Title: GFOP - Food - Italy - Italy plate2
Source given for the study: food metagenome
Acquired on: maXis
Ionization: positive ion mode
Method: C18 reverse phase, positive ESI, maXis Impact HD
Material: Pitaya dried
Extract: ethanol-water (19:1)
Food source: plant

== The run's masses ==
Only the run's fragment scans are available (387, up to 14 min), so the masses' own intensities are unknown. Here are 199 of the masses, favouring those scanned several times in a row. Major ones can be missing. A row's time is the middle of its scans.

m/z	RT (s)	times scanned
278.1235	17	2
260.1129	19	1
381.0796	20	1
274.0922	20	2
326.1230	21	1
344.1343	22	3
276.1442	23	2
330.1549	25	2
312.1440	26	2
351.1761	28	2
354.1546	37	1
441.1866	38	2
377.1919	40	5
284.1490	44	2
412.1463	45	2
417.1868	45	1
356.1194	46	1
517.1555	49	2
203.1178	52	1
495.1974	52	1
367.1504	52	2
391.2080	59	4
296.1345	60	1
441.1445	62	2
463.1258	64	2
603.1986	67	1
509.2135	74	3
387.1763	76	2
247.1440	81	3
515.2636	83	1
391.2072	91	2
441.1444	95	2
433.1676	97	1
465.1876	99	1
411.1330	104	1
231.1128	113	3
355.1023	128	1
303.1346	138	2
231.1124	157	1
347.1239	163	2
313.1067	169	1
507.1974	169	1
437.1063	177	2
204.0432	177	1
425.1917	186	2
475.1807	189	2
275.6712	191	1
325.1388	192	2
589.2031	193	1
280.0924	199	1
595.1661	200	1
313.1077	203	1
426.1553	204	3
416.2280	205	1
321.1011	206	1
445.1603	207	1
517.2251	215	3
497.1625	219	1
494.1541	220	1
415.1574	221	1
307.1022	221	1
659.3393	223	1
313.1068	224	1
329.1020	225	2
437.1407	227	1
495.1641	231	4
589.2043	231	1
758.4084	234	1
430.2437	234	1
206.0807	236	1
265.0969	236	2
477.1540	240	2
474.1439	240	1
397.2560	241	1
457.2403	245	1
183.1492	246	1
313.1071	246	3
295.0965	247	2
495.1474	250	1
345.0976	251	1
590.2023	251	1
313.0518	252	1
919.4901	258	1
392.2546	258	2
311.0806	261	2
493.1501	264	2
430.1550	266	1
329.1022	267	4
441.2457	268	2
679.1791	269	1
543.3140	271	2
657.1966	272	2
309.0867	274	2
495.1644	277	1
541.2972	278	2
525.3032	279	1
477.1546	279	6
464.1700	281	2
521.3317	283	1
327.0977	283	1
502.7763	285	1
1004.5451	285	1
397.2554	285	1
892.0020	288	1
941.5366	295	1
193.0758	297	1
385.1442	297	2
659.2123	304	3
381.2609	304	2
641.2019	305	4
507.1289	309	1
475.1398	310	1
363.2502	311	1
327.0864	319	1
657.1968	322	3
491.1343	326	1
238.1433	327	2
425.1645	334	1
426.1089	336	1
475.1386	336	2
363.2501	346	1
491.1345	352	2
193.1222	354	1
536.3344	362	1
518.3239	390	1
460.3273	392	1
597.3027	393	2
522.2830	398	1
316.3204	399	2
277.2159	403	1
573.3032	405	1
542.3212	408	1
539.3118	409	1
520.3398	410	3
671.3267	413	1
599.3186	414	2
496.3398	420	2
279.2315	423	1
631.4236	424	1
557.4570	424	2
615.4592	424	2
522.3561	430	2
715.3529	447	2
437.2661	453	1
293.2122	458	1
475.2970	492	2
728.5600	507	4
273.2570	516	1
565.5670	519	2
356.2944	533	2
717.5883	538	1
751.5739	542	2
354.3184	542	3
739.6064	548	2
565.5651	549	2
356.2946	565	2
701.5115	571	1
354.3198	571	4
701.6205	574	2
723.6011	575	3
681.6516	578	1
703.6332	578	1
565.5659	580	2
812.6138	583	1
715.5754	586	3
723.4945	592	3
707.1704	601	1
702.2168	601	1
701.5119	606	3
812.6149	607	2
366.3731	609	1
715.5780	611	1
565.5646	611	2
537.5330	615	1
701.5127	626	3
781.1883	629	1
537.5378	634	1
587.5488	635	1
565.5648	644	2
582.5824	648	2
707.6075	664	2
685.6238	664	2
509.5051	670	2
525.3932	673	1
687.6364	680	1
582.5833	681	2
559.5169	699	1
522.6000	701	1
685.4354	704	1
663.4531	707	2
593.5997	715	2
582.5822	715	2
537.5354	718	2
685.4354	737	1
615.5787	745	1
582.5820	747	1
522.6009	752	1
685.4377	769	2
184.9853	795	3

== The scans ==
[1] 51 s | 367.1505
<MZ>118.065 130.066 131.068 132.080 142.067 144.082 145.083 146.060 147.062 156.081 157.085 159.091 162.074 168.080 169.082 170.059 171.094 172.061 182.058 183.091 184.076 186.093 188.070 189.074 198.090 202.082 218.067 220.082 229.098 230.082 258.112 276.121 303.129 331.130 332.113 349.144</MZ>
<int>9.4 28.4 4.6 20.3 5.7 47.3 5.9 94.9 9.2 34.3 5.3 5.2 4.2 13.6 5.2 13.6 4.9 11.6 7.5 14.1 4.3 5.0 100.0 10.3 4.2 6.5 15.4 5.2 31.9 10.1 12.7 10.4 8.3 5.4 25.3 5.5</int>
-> 1-beta-D-Glucopyranosyl-L-tryptophan, C17H22N2O7, [M+H]+, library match (level 2). SMILES NC(Cc1cn(C2OC(CO)C(O)C(O)C2O)c2ccccc12)C(=O)O No standard was run, so an isomer is possible. (Nucleosides, nucleotides, and analogues > Nucleoside and nucleotide analogues).
Peaks: 332.113 C17H18NO6+ (H2O + NH3 lost); 258.112 C15H16NO3+; 229.098 C13H13N2O2+; 220.082 C8H14NO6+; 218.067 C8H12NO6+; 198.090 C13H12NO+; 188.070 C11H10NO2+; 184.076 C12H10NO+; 183.091 C12H11N2+; 172.061 C7H10NO4+; 170.059 C11H8NO+; 168.080 C12H10N+; 159.091 C10H11N2+ tryptophan immonium; 156.081 C11H10N+; 146.060 C9H8NO+; 132.080 C9H10N+; 130.066 C9H8N+ indolylmethyl (quinolinium); 118.065 C8H8N+

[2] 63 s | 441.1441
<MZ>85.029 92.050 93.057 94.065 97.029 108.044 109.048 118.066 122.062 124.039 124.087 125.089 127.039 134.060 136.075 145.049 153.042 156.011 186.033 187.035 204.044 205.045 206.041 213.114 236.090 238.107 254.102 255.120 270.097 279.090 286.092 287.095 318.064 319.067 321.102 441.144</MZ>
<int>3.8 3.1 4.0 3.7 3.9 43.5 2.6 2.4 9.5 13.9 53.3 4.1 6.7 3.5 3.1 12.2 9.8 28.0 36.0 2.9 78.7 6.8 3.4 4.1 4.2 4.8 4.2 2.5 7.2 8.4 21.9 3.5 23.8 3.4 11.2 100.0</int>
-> Tentatively Cc1cc(C)nc(NS(=O)(=O)c2ccc(NC3OC(CO)C(O)C(O)C3O)cc2)n1 (C18H24N4O7S, [M+H]+). Class: Benzene and substituted derivatives.
Chance of each structure for C18H24N4O7S [M+H]+: Cc1cc(C)nc(NS(=O)(=O)c2ccc(NC3OC(CO)C(O)C(O)C3O)cc2)n1 0.63; other 0.37
Peaks: 441.144 precursor; 321.102 C14H17N4O3S+; 318.064 C12H16NO7S+; 286.092 C12H16NO7+; 279.090 C12H15N4O2S+; 270.097 C12H16NO6+; 254.102 C12H16NO5+; 238.107 C12H16NO4+; 213.114 C12H13N4+; 206.041 C5H8N3O6+; 156.011 C6H6NO2S+; 153.042 C7H7NO3+•; 145.049 C6H9O4+; 134.060 C8H8NO+; 127.039 C6H7O3+; 124.087 C6H10N3+; 124.039 C6H6NO2+; 108.044 C6H6NO+; 97.029 C5H5O2+; 94.065 C6H8N+; 85.029 C4H5O2+

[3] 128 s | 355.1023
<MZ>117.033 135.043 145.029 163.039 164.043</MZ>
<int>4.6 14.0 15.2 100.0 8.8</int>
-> Level 2: Chlorogenic Acid | C16H18O9 | [M+H]+ | O=C(C=Cc1ccc(O)c(O)c1)OC1CC(O)(C(=O)O)CC(O)C1O The spectrum does not separate it from Cryptochlorogenic acid (O=C(C=Cc1ccc(O)c(O)c1)OC1C(O)CC(O)(C(=O)O)CC1O). Class: Organooxygen compounds.
Peaks: 163.039 C9H7O3+; 145.029 C9H5O2+; 117.033 C8H5O+

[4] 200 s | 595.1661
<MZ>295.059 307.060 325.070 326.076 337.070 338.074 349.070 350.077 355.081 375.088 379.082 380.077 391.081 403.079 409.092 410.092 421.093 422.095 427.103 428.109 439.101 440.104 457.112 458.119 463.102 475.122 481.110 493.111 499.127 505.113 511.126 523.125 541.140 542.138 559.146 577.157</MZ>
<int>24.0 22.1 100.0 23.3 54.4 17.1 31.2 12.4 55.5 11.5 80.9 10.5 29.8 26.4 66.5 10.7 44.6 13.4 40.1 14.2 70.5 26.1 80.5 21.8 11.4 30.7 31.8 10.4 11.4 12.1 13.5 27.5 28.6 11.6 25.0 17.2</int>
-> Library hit: Vicenin 2; C27H30O15; [M+H]+; O=c1cc(-c2ccc(O)cc2)oc2c(C3OC(CO)C(O)C(O)C3O)c(O)c(C3OC(CO)C(O)C(O)C3O)c(O)c12. Ambiguous: 5,7-dihydroxy-3-(4-hydroxyphenyl)-6,8-bis[3,4,5-trihydroxy-6-(hydroxymethyl)oxan-2-yl]chromen-4-one (O=c1c(-c2ccc(O)cc2)coc2c(C3OC(CO)C(O)C(O)C3O)c(O)c(C3OC(CO)C(O)C(O)C3O)c(O)c12) fits too. Class: Flavonoids.
Peaks: 559.146 C27H27O13+ (2 H2O lost); 523.125 C27H23O11+; 475.122 C23H23O11+; 463.102 C25H19O9+; 457.112 C23H21O10+; 427.103 C22H19O9+; 355.081 C19H15O7+; 337.070 C19H13O6+; 325.070 C18H13O6+; 307.060 C18H11O5+; 295.059 C17H11O5+

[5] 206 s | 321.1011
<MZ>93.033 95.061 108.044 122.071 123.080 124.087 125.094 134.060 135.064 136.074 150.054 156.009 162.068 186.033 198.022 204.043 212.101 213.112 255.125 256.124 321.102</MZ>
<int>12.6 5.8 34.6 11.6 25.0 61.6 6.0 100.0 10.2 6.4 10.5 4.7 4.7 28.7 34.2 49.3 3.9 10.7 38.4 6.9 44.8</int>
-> C14H16N4O3S, seen as [M+H]+. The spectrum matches N4-Acetylsulfamethazine, CC(=O)Nc1ccc(S(=O)(=O)Nc2nc(C)cc(C)n2)cc1 (MSI level 2). (Benzenoids / Benzene and substituted derivatives).
Peaks: 321.102 precursor; 255.125 C14H15N4O+ (H2O2S lost); 204.043 C6H10N3O3S+; 198.022 C8H8NO3S+ (*S(=O)(=O)c1ccc(NC(C)=O)cc1); 186.033 C6H8N3O2S+ (*S(=O)(=O)Nc1nc(C)cc(C)n1); 150.054 C6H6N4O+•; 134.060 C8H8NO+ (*c1ccc(NC(C)=O)cc1); 124.087 C6H10N3+ (*Nc1nc(C)cc(C)n1); 123.080 C8H11O+; 122.071 C6H8N3+ (*Nc1nc(C)cc(C)n1); 108.044 C6H6NO+; 95.061 C5H7N2+; 93.033 C6H5O+

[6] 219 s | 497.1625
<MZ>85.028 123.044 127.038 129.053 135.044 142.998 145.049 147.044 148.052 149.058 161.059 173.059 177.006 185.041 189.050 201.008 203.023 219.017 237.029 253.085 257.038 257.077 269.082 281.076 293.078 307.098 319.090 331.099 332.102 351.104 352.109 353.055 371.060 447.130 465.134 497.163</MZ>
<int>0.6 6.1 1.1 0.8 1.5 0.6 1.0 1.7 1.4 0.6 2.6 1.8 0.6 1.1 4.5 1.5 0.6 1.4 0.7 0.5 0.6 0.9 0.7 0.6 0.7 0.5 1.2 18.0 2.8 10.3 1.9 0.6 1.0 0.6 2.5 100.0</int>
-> Tentatively COc1cc(C(C)=O)ccc1OC1OC(COC2OC(C)C(O)C(O)C2O)C(O)C(O)C1O or a related isomer (C21H30O12, [M+Na]+).
Peaks: 497.163 precursor; 371.060 C15H15O11+; 351.104 C15H20NaO8+; 331.099 C12H20NaO9+; 257.077 C13H14NaO4+; 185.041 C6H10NaO5+; 173.059 C11H9O2+; 161.059 C10H9O2+; 147.044 C9H7O2+; 145.049 C6H9O4+; 135.044 C8H7O2+; 127.038 C6H7O3+; 123.044 C7H7O2+

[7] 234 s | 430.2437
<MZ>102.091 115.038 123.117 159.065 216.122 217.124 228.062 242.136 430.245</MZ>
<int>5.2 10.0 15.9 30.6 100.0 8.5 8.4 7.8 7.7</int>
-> [M+H]+ of C21H35NO8, probably COC(=O)CCC(=O)OCCN1C(C)(C)CC(OC(=O)CCC(=O)OC)CC1(C)C. Class: Carboxylic acids and derivatives.
Chance of each structure for C21H35NO8 [M+H]+: COC(=O)CCC(=O)OCCN1C(C)(C)CC(OC(=O)CCC(=O)OC)CC1(C)C 0.78; other 0.22
Peaks: 430.245 precursor; 216.122 C10H18NO4+; 159.065 C7H11O4+ (*CCOC(=O)CCC(=O)OC); 123.117 C9H15+; 115.038 C5H7O3+ (*C(=O)CCC(=O)OC); 102.091 C5H12NO+

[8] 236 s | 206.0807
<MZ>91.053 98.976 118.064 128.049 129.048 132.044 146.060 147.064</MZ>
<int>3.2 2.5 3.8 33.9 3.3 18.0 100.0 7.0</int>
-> Tentatively Methyl oxindole-3-acetate, COC(=O)CC1C(=O)Nc2ccccc21 (C11H11NO3, [M+H]+). Class: Indoles and derivatives.
Chance of each structure for C11H11NO3 [M+H]+: Methyl oxindole-3-acetate, COC(=O)CC1C(=O)Nc2ccccc21 0.70; 2-(4-oxo-2,3-dihydro-1H-quinolin-2-yl)acetic acid, O=C(O)CC1CC(=O)c2ccccc2N1 0.04; other 0.26
Peaks: 146.060 C9H8NO+ (C2H4O2 lost); 132.044 C8H6NO+ (C3H6O2 lost); 128.049 C9H6N+ (C2H6O3 lost)

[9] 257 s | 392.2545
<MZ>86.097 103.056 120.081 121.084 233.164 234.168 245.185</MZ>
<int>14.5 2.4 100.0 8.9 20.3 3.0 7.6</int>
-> Tentatively Phe-Leu-Ile, CCC(C)C(NC(=O)C(CC(C)C)NC(=O)C(N)Cc1ccccc1)C(=O)O or a related isomer (C21H33N3O4, [M+H]+). Class: Polypeptides.
Peaks: 245.185 C12H25N2O3+; 120.081 C8H10N+; 86.097 C5H12N+

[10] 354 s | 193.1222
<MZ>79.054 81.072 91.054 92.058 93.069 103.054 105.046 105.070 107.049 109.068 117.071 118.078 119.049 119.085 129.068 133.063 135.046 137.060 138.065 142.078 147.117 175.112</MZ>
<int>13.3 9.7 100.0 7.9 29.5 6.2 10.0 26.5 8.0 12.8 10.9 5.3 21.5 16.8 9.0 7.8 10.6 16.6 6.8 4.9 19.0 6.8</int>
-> Tentatively Senkyunolide A, CCCCC1OC(=O)C2=C1CCC=C2 (C12H16O2, [M+H]+).
Chance of each structure for C12H16O2 [M+H]+: Senkyunolide A, CCCCC1OC(=O)C2=C1CCC=C2 0.56; 3-butan-2-yl-4,5-dihydro-3H-2-benzofuran-1-one, CCC(C)C1OC(=O)C2=C1CCC=C2 0.05; other 0.39
Peaks: 175.112 C12H15O+ (H2O lost); 147.117 C11H15+ (CH2O2 lost); 137.060 C8H9O2+ (C4H8 lost); 119.085 C9H11+ (C3H6O2 lost); 119.049 C8H7O+ (C4H10O lost); 117.071 C9H9+ (C3H8O2 lost); 107.049 C7H7O+ (C5H10O lost); 105.070 C8H9+ (C4H8O2 lost); 103.054 C8H7+ (C4H10O2 lost); 93.069 C7H9+; 91.054 C7H7+; 79.054 C6H7+

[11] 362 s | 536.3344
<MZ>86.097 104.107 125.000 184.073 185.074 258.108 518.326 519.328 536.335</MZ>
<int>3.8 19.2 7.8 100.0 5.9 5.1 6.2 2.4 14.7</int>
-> A weak lead: LPC 18:2;O, C26H50NO8P, [M+H]+.
Peaks: 536.335 precursor; 184.073 C5H15NO4P+; 125.000 C2H6O4P+; 104.107 C5H14NO+

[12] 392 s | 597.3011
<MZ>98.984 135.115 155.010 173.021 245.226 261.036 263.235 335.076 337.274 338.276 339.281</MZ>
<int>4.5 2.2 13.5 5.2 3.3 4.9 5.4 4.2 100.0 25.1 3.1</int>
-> A weak lead: LPI 18:2, C27H49O12P, [M+H]+.
Peaks: 337.274 C21H37O3+; 173.021 C3H10O6P+; 155.010 C3H8O5P+; 98.984 H4O4P+

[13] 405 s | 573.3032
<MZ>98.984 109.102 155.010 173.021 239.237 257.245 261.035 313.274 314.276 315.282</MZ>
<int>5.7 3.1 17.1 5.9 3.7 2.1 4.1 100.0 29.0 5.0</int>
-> Likely the lipid LPI 16:0 (C25H49O12P, [M+H]+).
Peaks: 313.274 C19H37O3+; 173.021 C3H10O6P+; 155.010 C3H8O5P+; 98.984 H4O4P+

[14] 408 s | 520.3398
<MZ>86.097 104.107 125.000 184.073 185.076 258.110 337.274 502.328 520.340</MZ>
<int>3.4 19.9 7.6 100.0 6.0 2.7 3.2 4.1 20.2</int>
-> Level 3: LPC 18:2 | C26H50NO7P | [M+H]+.
Peaks: 520.340 precursor; 502.328 C26H49NO6P+ (H2O lost); 184.073 C5H15NO4P+; 125.000 C2H6O4P+; 104.107 C5H14NO+

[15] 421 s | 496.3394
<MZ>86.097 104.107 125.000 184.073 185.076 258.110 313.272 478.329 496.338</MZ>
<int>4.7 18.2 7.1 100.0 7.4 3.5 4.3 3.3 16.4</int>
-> [M+H]+ of LPC 16:0, C24H50NO7P (rule-based lipid annotation). The spectrum gives chain length, not branching or attachment site.
Peaks: 496.338 precursor; 184.073 C5H15NO4P+; 125.000 C2H6O4P+; 104.107 C5H14NO+; 86.097 C5H12N+

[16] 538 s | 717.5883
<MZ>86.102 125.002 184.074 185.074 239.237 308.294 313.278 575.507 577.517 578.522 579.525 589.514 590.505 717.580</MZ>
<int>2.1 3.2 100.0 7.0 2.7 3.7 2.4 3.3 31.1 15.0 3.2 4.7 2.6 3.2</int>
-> Fragments are those of a sphingomyelin. Mass fits SM 35:1;O2, C40H81N2O6P, as [M+H]+.
Peaks: 184.074 C5H15NO4P+

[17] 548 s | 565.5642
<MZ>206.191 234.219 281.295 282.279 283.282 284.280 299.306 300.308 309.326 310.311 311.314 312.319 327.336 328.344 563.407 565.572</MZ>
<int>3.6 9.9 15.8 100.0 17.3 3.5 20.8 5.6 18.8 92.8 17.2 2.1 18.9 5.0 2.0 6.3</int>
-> [M+H]+ of C36H72N2O2; probably N-[2-(hexadecanoylamino)ethyl]octadecanamide, CCCCCCCCCCCCCCCCCC(=O)NCCNC(=O)CCCCCCCCCCCCCCC or a near isomer. Class: Fatty Acyls.
Peaks: 565.572 precursor; 327.336 C20H43N2O+; 310.311 C20H40NO+; 309.326 C20H41N2+; 299.306 C18H39N2O+; 282.279 C18H36NO+; 281.295 C18H37N2+

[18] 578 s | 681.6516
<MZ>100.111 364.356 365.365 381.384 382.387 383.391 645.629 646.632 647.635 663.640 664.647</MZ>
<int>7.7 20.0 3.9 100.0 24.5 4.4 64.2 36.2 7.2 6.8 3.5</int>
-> Tentatively CCCCCCC(O)CCCCCCCCCCC(=O)NCCCCCCNC(=O)CCCCCCCCCCC(O)CCCCCC or a related isomer (C42H84N2O4, [M+H]+). Class: Fatty Acyls.
Peaks: 663.640 C42H83N2O3+ (H2O lost); 645.629 C42H81N2O2+ (2 H2O lost); 381.384 C24H49N2O+

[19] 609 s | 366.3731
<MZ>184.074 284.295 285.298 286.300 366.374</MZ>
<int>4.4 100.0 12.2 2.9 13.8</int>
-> Tentatively N-cyclohexyloctadecanamide, CCCCCCCCCCCCCCCCCC(=O)NC1CCCCC1 or a related isomer (C24H47NO, [M+H]+).
Peaks: 366.374 precursor; 284.295 C18H38NO+ (C6H10 lost)

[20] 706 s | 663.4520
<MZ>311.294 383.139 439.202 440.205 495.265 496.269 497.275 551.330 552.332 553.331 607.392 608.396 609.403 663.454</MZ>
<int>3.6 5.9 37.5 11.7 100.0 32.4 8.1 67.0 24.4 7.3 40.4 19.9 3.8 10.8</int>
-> Level 2: Tris(2,4-di-tert-butylphenyl)phosphate | C42H63O4P | [M+H]+ | CC(C)(C)c1ccc(OP(=O)(Oc2ccc(C(C)(C)C)cc2C(C)(C)C)Oc2ccc(C(C)(C)C)cc2C(C)(C)C)c(C(C)(C)C)c1. Belongs to Organic acids and derivatives / Organic phosphoric acids and derivatives.
Peaks: 663.454 precursor; 607.392 C38H56O4P+ (C4H8 lost); 551.330 C34H48O4P+; 495.265 C30H40O4P+; 439.202 C26H32O4P+

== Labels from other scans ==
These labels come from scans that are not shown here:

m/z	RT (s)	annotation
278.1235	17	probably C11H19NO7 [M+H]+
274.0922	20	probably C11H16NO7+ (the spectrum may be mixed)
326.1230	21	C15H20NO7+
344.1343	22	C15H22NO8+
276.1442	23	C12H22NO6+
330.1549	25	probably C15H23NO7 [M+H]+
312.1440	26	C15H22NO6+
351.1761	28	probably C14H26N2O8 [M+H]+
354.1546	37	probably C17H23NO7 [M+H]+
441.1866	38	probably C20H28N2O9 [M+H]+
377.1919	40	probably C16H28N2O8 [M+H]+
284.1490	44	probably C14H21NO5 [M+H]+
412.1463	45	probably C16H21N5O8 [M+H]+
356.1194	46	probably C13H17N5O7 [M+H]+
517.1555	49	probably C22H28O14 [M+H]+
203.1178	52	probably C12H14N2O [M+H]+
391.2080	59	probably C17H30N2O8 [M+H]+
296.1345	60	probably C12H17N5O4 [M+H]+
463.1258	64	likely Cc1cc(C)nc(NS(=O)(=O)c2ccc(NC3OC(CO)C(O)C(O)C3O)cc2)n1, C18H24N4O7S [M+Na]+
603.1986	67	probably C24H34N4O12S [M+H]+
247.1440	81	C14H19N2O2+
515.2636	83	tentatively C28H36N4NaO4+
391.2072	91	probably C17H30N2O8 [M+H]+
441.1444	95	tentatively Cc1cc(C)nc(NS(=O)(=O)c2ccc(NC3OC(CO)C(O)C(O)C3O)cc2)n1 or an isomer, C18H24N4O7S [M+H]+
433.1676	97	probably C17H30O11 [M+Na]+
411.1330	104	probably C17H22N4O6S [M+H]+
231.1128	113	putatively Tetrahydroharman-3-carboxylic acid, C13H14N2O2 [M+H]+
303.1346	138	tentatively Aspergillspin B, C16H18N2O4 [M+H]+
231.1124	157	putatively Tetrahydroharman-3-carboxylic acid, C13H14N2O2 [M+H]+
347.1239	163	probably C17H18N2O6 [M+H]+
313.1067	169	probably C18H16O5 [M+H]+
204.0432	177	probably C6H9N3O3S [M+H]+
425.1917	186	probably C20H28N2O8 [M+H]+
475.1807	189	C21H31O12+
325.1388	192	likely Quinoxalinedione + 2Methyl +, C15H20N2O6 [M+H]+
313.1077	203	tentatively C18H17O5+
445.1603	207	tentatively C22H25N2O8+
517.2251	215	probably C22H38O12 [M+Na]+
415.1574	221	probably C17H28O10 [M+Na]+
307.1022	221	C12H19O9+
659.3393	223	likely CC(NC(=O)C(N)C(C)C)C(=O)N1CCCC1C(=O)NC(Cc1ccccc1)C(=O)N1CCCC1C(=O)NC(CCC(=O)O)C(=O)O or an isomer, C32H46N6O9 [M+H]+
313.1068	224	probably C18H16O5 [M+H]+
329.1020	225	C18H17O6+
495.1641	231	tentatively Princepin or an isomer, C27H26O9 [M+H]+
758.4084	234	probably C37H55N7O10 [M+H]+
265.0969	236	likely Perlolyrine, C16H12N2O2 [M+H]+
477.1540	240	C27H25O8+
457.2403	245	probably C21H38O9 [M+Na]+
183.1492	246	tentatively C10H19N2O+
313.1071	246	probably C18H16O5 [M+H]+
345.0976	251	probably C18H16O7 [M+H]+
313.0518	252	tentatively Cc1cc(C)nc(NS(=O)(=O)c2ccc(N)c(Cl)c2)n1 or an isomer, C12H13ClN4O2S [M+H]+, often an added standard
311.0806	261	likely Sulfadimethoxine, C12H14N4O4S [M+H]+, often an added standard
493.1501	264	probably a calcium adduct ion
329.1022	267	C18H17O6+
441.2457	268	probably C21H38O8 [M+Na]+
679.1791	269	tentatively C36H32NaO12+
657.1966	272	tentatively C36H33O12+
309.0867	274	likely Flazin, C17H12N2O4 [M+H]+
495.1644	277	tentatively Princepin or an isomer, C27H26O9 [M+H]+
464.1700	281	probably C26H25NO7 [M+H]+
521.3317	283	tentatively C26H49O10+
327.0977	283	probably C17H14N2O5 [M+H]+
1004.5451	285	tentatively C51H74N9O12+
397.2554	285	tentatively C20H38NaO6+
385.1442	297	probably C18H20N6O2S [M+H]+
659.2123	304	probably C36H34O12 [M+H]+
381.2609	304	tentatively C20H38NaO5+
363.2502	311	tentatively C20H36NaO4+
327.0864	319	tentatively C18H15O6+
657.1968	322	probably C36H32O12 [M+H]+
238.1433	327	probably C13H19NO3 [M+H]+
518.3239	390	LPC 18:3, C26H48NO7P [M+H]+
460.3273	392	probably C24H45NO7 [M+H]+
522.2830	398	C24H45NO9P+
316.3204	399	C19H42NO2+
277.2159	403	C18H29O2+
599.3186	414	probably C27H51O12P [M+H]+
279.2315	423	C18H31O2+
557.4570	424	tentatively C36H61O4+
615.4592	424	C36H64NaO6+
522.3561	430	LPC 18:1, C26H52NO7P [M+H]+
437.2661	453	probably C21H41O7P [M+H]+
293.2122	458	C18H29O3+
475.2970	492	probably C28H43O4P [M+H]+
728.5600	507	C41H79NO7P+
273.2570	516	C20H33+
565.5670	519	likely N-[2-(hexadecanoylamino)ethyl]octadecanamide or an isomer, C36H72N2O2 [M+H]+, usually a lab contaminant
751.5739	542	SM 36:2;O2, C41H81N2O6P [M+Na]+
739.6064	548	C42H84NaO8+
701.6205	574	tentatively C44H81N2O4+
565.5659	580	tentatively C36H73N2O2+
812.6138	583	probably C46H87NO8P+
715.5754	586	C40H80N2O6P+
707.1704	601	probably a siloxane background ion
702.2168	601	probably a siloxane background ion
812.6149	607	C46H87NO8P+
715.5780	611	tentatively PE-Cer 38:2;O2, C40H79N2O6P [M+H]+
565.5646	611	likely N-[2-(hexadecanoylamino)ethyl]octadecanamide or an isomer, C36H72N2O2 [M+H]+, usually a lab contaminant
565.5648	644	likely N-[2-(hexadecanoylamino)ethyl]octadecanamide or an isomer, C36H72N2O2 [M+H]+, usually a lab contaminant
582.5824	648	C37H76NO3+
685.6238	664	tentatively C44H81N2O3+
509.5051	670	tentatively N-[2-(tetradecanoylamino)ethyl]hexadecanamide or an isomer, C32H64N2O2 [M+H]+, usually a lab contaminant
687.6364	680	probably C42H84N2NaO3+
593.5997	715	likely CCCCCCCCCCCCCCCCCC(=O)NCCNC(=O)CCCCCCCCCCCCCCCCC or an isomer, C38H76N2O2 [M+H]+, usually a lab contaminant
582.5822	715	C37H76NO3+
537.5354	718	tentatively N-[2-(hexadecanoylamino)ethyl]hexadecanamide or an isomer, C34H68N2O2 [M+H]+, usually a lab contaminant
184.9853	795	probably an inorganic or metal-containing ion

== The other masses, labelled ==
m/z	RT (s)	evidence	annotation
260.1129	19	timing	probably [M+H-H2O]+ of the molecule that gives 278.1235 (C11H19NO7)
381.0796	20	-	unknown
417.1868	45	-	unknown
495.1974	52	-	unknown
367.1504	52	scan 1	putatively 1-beta-D-Glucopyranosyl-L-tryptophan, C17H22N2O7 [M+H]+
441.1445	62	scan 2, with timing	probably [M+H]+ of the molecule that gives 463.1258 (C18H24N4O7S)
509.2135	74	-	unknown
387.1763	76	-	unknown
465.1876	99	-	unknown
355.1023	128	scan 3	putatively Chlorogenic Acid or an isomer, C16H18O9 [M+H]+
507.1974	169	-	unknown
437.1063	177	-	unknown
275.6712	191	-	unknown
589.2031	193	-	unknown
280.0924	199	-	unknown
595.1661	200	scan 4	putatively Vicenin 2 or an isomer, C27H30O15 [M+H]+
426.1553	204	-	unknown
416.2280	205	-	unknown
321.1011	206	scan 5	putatively N4-Acetylsulfamethazine, C14H16N4O3S [M+H]+
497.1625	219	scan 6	tentatively COc1cc(C(C)=O)ccc1OC1OC(COC2OC(C)C(O)C(O)C2O)C(O)C(O)C1O or an isomer, C21H30O12 [M+Na]+
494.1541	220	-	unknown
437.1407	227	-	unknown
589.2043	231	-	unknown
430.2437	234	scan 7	likely COC(=O)CCC(=O)OCCN1C(C)(C)CC(OC(=O)CCC(=O)OC)CC1(C)C, C21H35NO8 [M+H]+, usually a lab contaminant
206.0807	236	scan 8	tentatively Methyl oxindole-3-acetate, C11H11NO3 [M+H]+
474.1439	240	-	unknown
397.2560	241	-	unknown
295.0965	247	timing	probably [M+H-H2O]+ of the molecule that gives 313.1071 (C18H16O5)
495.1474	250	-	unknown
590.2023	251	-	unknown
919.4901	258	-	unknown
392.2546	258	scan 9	tentatively Phe-Leu-Ile or an isomer, C21H33N3O4 [M+H]+
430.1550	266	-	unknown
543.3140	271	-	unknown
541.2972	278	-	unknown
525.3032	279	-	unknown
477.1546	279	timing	probably [M+H-H2O]+ of the molecule that gives 495.1644 (tentatively Princepin or an isomer)
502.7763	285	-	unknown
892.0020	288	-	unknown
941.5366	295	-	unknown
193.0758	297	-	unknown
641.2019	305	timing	probably [M+H-H2O]+ of the molecule that gives 659.2123 (C36H34O12)
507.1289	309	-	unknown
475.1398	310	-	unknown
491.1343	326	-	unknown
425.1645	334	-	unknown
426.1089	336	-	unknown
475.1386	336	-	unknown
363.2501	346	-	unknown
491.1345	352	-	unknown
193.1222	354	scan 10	tentatively Senkyunolide A, C12H16O2 [M+H]+
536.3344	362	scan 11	tentatively LPC 18:2;O, C26H50NO8P [M+H]+
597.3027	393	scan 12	tentatively LPI 18:2, C27H49O12P [M+H]+
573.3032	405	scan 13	likely LPI 16:0, C25H49O12P [M+H]+
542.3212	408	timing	probably [M+Na]+ of the molecule that gives 520.3398 (LPC 18:2)
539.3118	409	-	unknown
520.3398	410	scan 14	LPC 18:2, C26H50NO7P [M+H]+
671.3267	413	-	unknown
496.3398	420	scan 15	LPC 16:0, C24H50NO7P [M+H]+
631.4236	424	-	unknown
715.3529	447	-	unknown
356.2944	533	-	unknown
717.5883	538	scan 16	SM 35:1;O2, C40H81N2O6P [M+H]+
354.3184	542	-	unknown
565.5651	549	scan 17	likely N-[2-(hexadecanoylamino)ethyl]octadecanamide or an isomer, C36H72N2O2 [M+H]+, usually a lab contaminant
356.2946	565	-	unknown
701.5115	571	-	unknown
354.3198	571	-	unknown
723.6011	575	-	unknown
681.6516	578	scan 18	tentatively CCCCCCC(O)CCCCCCCCCCC(=O)NCCCCCCNC(=O)CCCCCCCCCCC(O)CCCCCC or an isomer, C42H84N2O4 [M+H]+, usually a lab contaminant
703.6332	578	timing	probably [M+Na]+ of the molecule that gives 681.6516 (C42H84N2O4), usually a lab contaminant
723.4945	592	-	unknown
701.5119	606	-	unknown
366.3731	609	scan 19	tentatively N-cyclohexyloctadecanamide or an isomer, C24H47NO [M+H]+, usually a lab contaminant
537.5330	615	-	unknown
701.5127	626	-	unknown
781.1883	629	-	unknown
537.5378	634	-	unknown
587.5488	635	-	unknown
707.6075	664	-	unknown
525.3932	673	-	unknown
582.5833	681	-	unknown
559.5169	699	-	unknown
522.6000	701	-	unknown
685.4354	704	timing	probably [M+Na]+ of the molecule that gives 663.4531 (putatively Tris(2,4-di-tert-butylphenyl)phosphate), usually a lab contaminant
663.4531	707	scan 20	putatively Tris(2,4-di-tert-butylphenyl)phosphate, C42H63O4P [M+H]+, usually a lab contaminant
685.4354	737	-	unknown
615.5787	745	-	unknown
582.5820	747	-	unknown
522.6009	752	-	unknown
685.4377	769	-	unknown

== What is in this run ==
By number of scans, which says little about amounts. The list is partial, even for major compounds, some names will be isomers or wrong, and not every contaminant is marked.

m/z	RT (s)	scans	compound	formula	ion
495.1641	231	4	tentatively Princepin or an isomer	C27H26O9	[M+H]+
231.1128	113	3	putatively Tetrahydroharman-3-carboxylic acid	C13H14N2O2	[M+H]+
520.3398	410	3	LPC 18:2	C26H50NO7P	[M+H]+
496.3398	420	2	LPC 16:0	C24H50NO7P	[M+H]+
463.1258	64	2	likely Cc1cc(C)nc(NS(=O)(=O)c2ccc(NC3OC(CO)C(O)C(O)C3O)cc2)n1	C18H24N4O7S	[M+Na]+
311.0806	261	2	likely Sulfadimethoxine, often an added standard	C12H14N4O4S	[M+H]+
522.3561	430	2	LPC 18:1	C26H52NO7P	[M+H]+
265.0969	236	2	likely Perlolyrine	C16H12N2O2	[M+H]+
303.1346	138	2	tentatively Aspergillspin B	C16H18N2O4	[M+H]+
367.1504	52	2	putatively 1-beta-D-Glucopyranosyl-L-tryptophan	C17H22N2O7	[M+H]+
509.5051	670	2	tentatively N-[2-(tetradecanoylamino)ethyl]hexadecanamide or an isomer, usually a lab contaminant	C32H64N2O2	[M+H]+
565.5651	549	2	likely N-[2-(hexadecanoylamino)ethyl]octadecanamide or an isomer, usually a lab contaminant	C36H72N2O2	[M+H]+
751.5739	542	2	SM 36:2;O2	C41H81N2O6P	[M+Na]+
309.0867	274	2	likely Flazin	C17H12N2O4	[M+H]+
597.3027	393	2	tentatively LPI 18:2	C27H49O12P	[M+H]+
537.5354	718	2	tentatively N-[2-(hexadecanoylamino)ethyl]hexadecanamide or an isomer, usually a lab contaminant	C34H68N2O2	[M+H]+
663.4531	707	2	putatively Tris(2,4-di-tert-butylphenyl)phosphate, usually a lab contaminant	C42H63O4P	[M+H]+
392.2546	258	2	tentatively Phe-Leu-Ile or an isomer	C21H33N3O4	[M+H]+
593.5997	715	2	likely CCCCCCCCCCCCCCCCCC(=O)NCCNC(=O)CCCCCCCCCCCCCCCCC or an isomer, usually a lab contaminant	C38H76N2O2	[M+H]+
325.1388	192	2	likely Quinoxalinedione + 2Methyl +	C15H20N2O6	[M+H]+
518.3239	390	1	LPC 18:3	C26H48NO7P	[M+H]+
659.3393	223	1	likely CC(NC(=O)C(N)C(C)C)C(=O)N1CCCC1C(=O)NC(Cc1ccccc1)C(=O)N1CCCC1C(=O)NC(CCC(=O)O)C(=O)O or an isomer	C32H46N6O9	[M+H]+
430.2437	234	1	likely COC(=O)CCC(=O)OCCN1C(C)(C)CC(OC(=O)CCC(=O)OC)CC1(C)C, usually a lab contaminant	C21H35NO8	[M+H]+
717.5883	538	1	SM 35:1;O2	C40H81N2O6P	[M+H]+
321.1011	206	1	putatively N4-Acetylsulfamethazine	C14H16N4O3S	[M+H]+
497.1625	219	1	tentatively COc1cc(C(C)=O)ccc1OC1OC(COC2OC(C)C(O)C(O)C2O)C(O)C(O)C1O or an isomer	C21H30O12	[M+Na]+
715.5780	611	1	tentatively PE-Cer 38:2;O2	C40H79N2O6P	[M+H]+
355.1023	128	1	putatively Chlorogenic Acid or an isomer	C16H18O9	[M+H]+
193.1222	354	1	tentatively Senkyunolide A	C12H16O2	[M+H]+
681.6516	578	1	tentatively CCCCCCC(O)CCCCCCCCCCC(=O)NCCCCCCNC(=O)CCCCCCCCCCC(O)CCCCCC or an isomer, usually a lab contaminant	C42H84N2O4	[M+H]+
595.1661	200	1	putatively Vicenin 2 or an isomer	C27H30O15	[M+H]+
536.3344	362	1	tentatively LPC 18:2;O	C26H50NO8P	[M+H]+
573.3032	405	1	likely LPI 16:0	C25H49O12P	[M+H]+
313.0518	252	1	tentatively Cc1cc(C)nc(NS(=O)(=O)c2ccc(N)c(Cl)c2)n1 or an isomer, often an added standard	C12H13ClN4O2S	[M+H]+
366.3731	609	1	tentatively N-cyclohexyloctadecanamide or an isomer, usually a lab contaminant	C24H47NO	[M+H]+
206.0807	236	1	tentatively Methyl oxindole-3-acetate	C11H11NO3	[M+H]+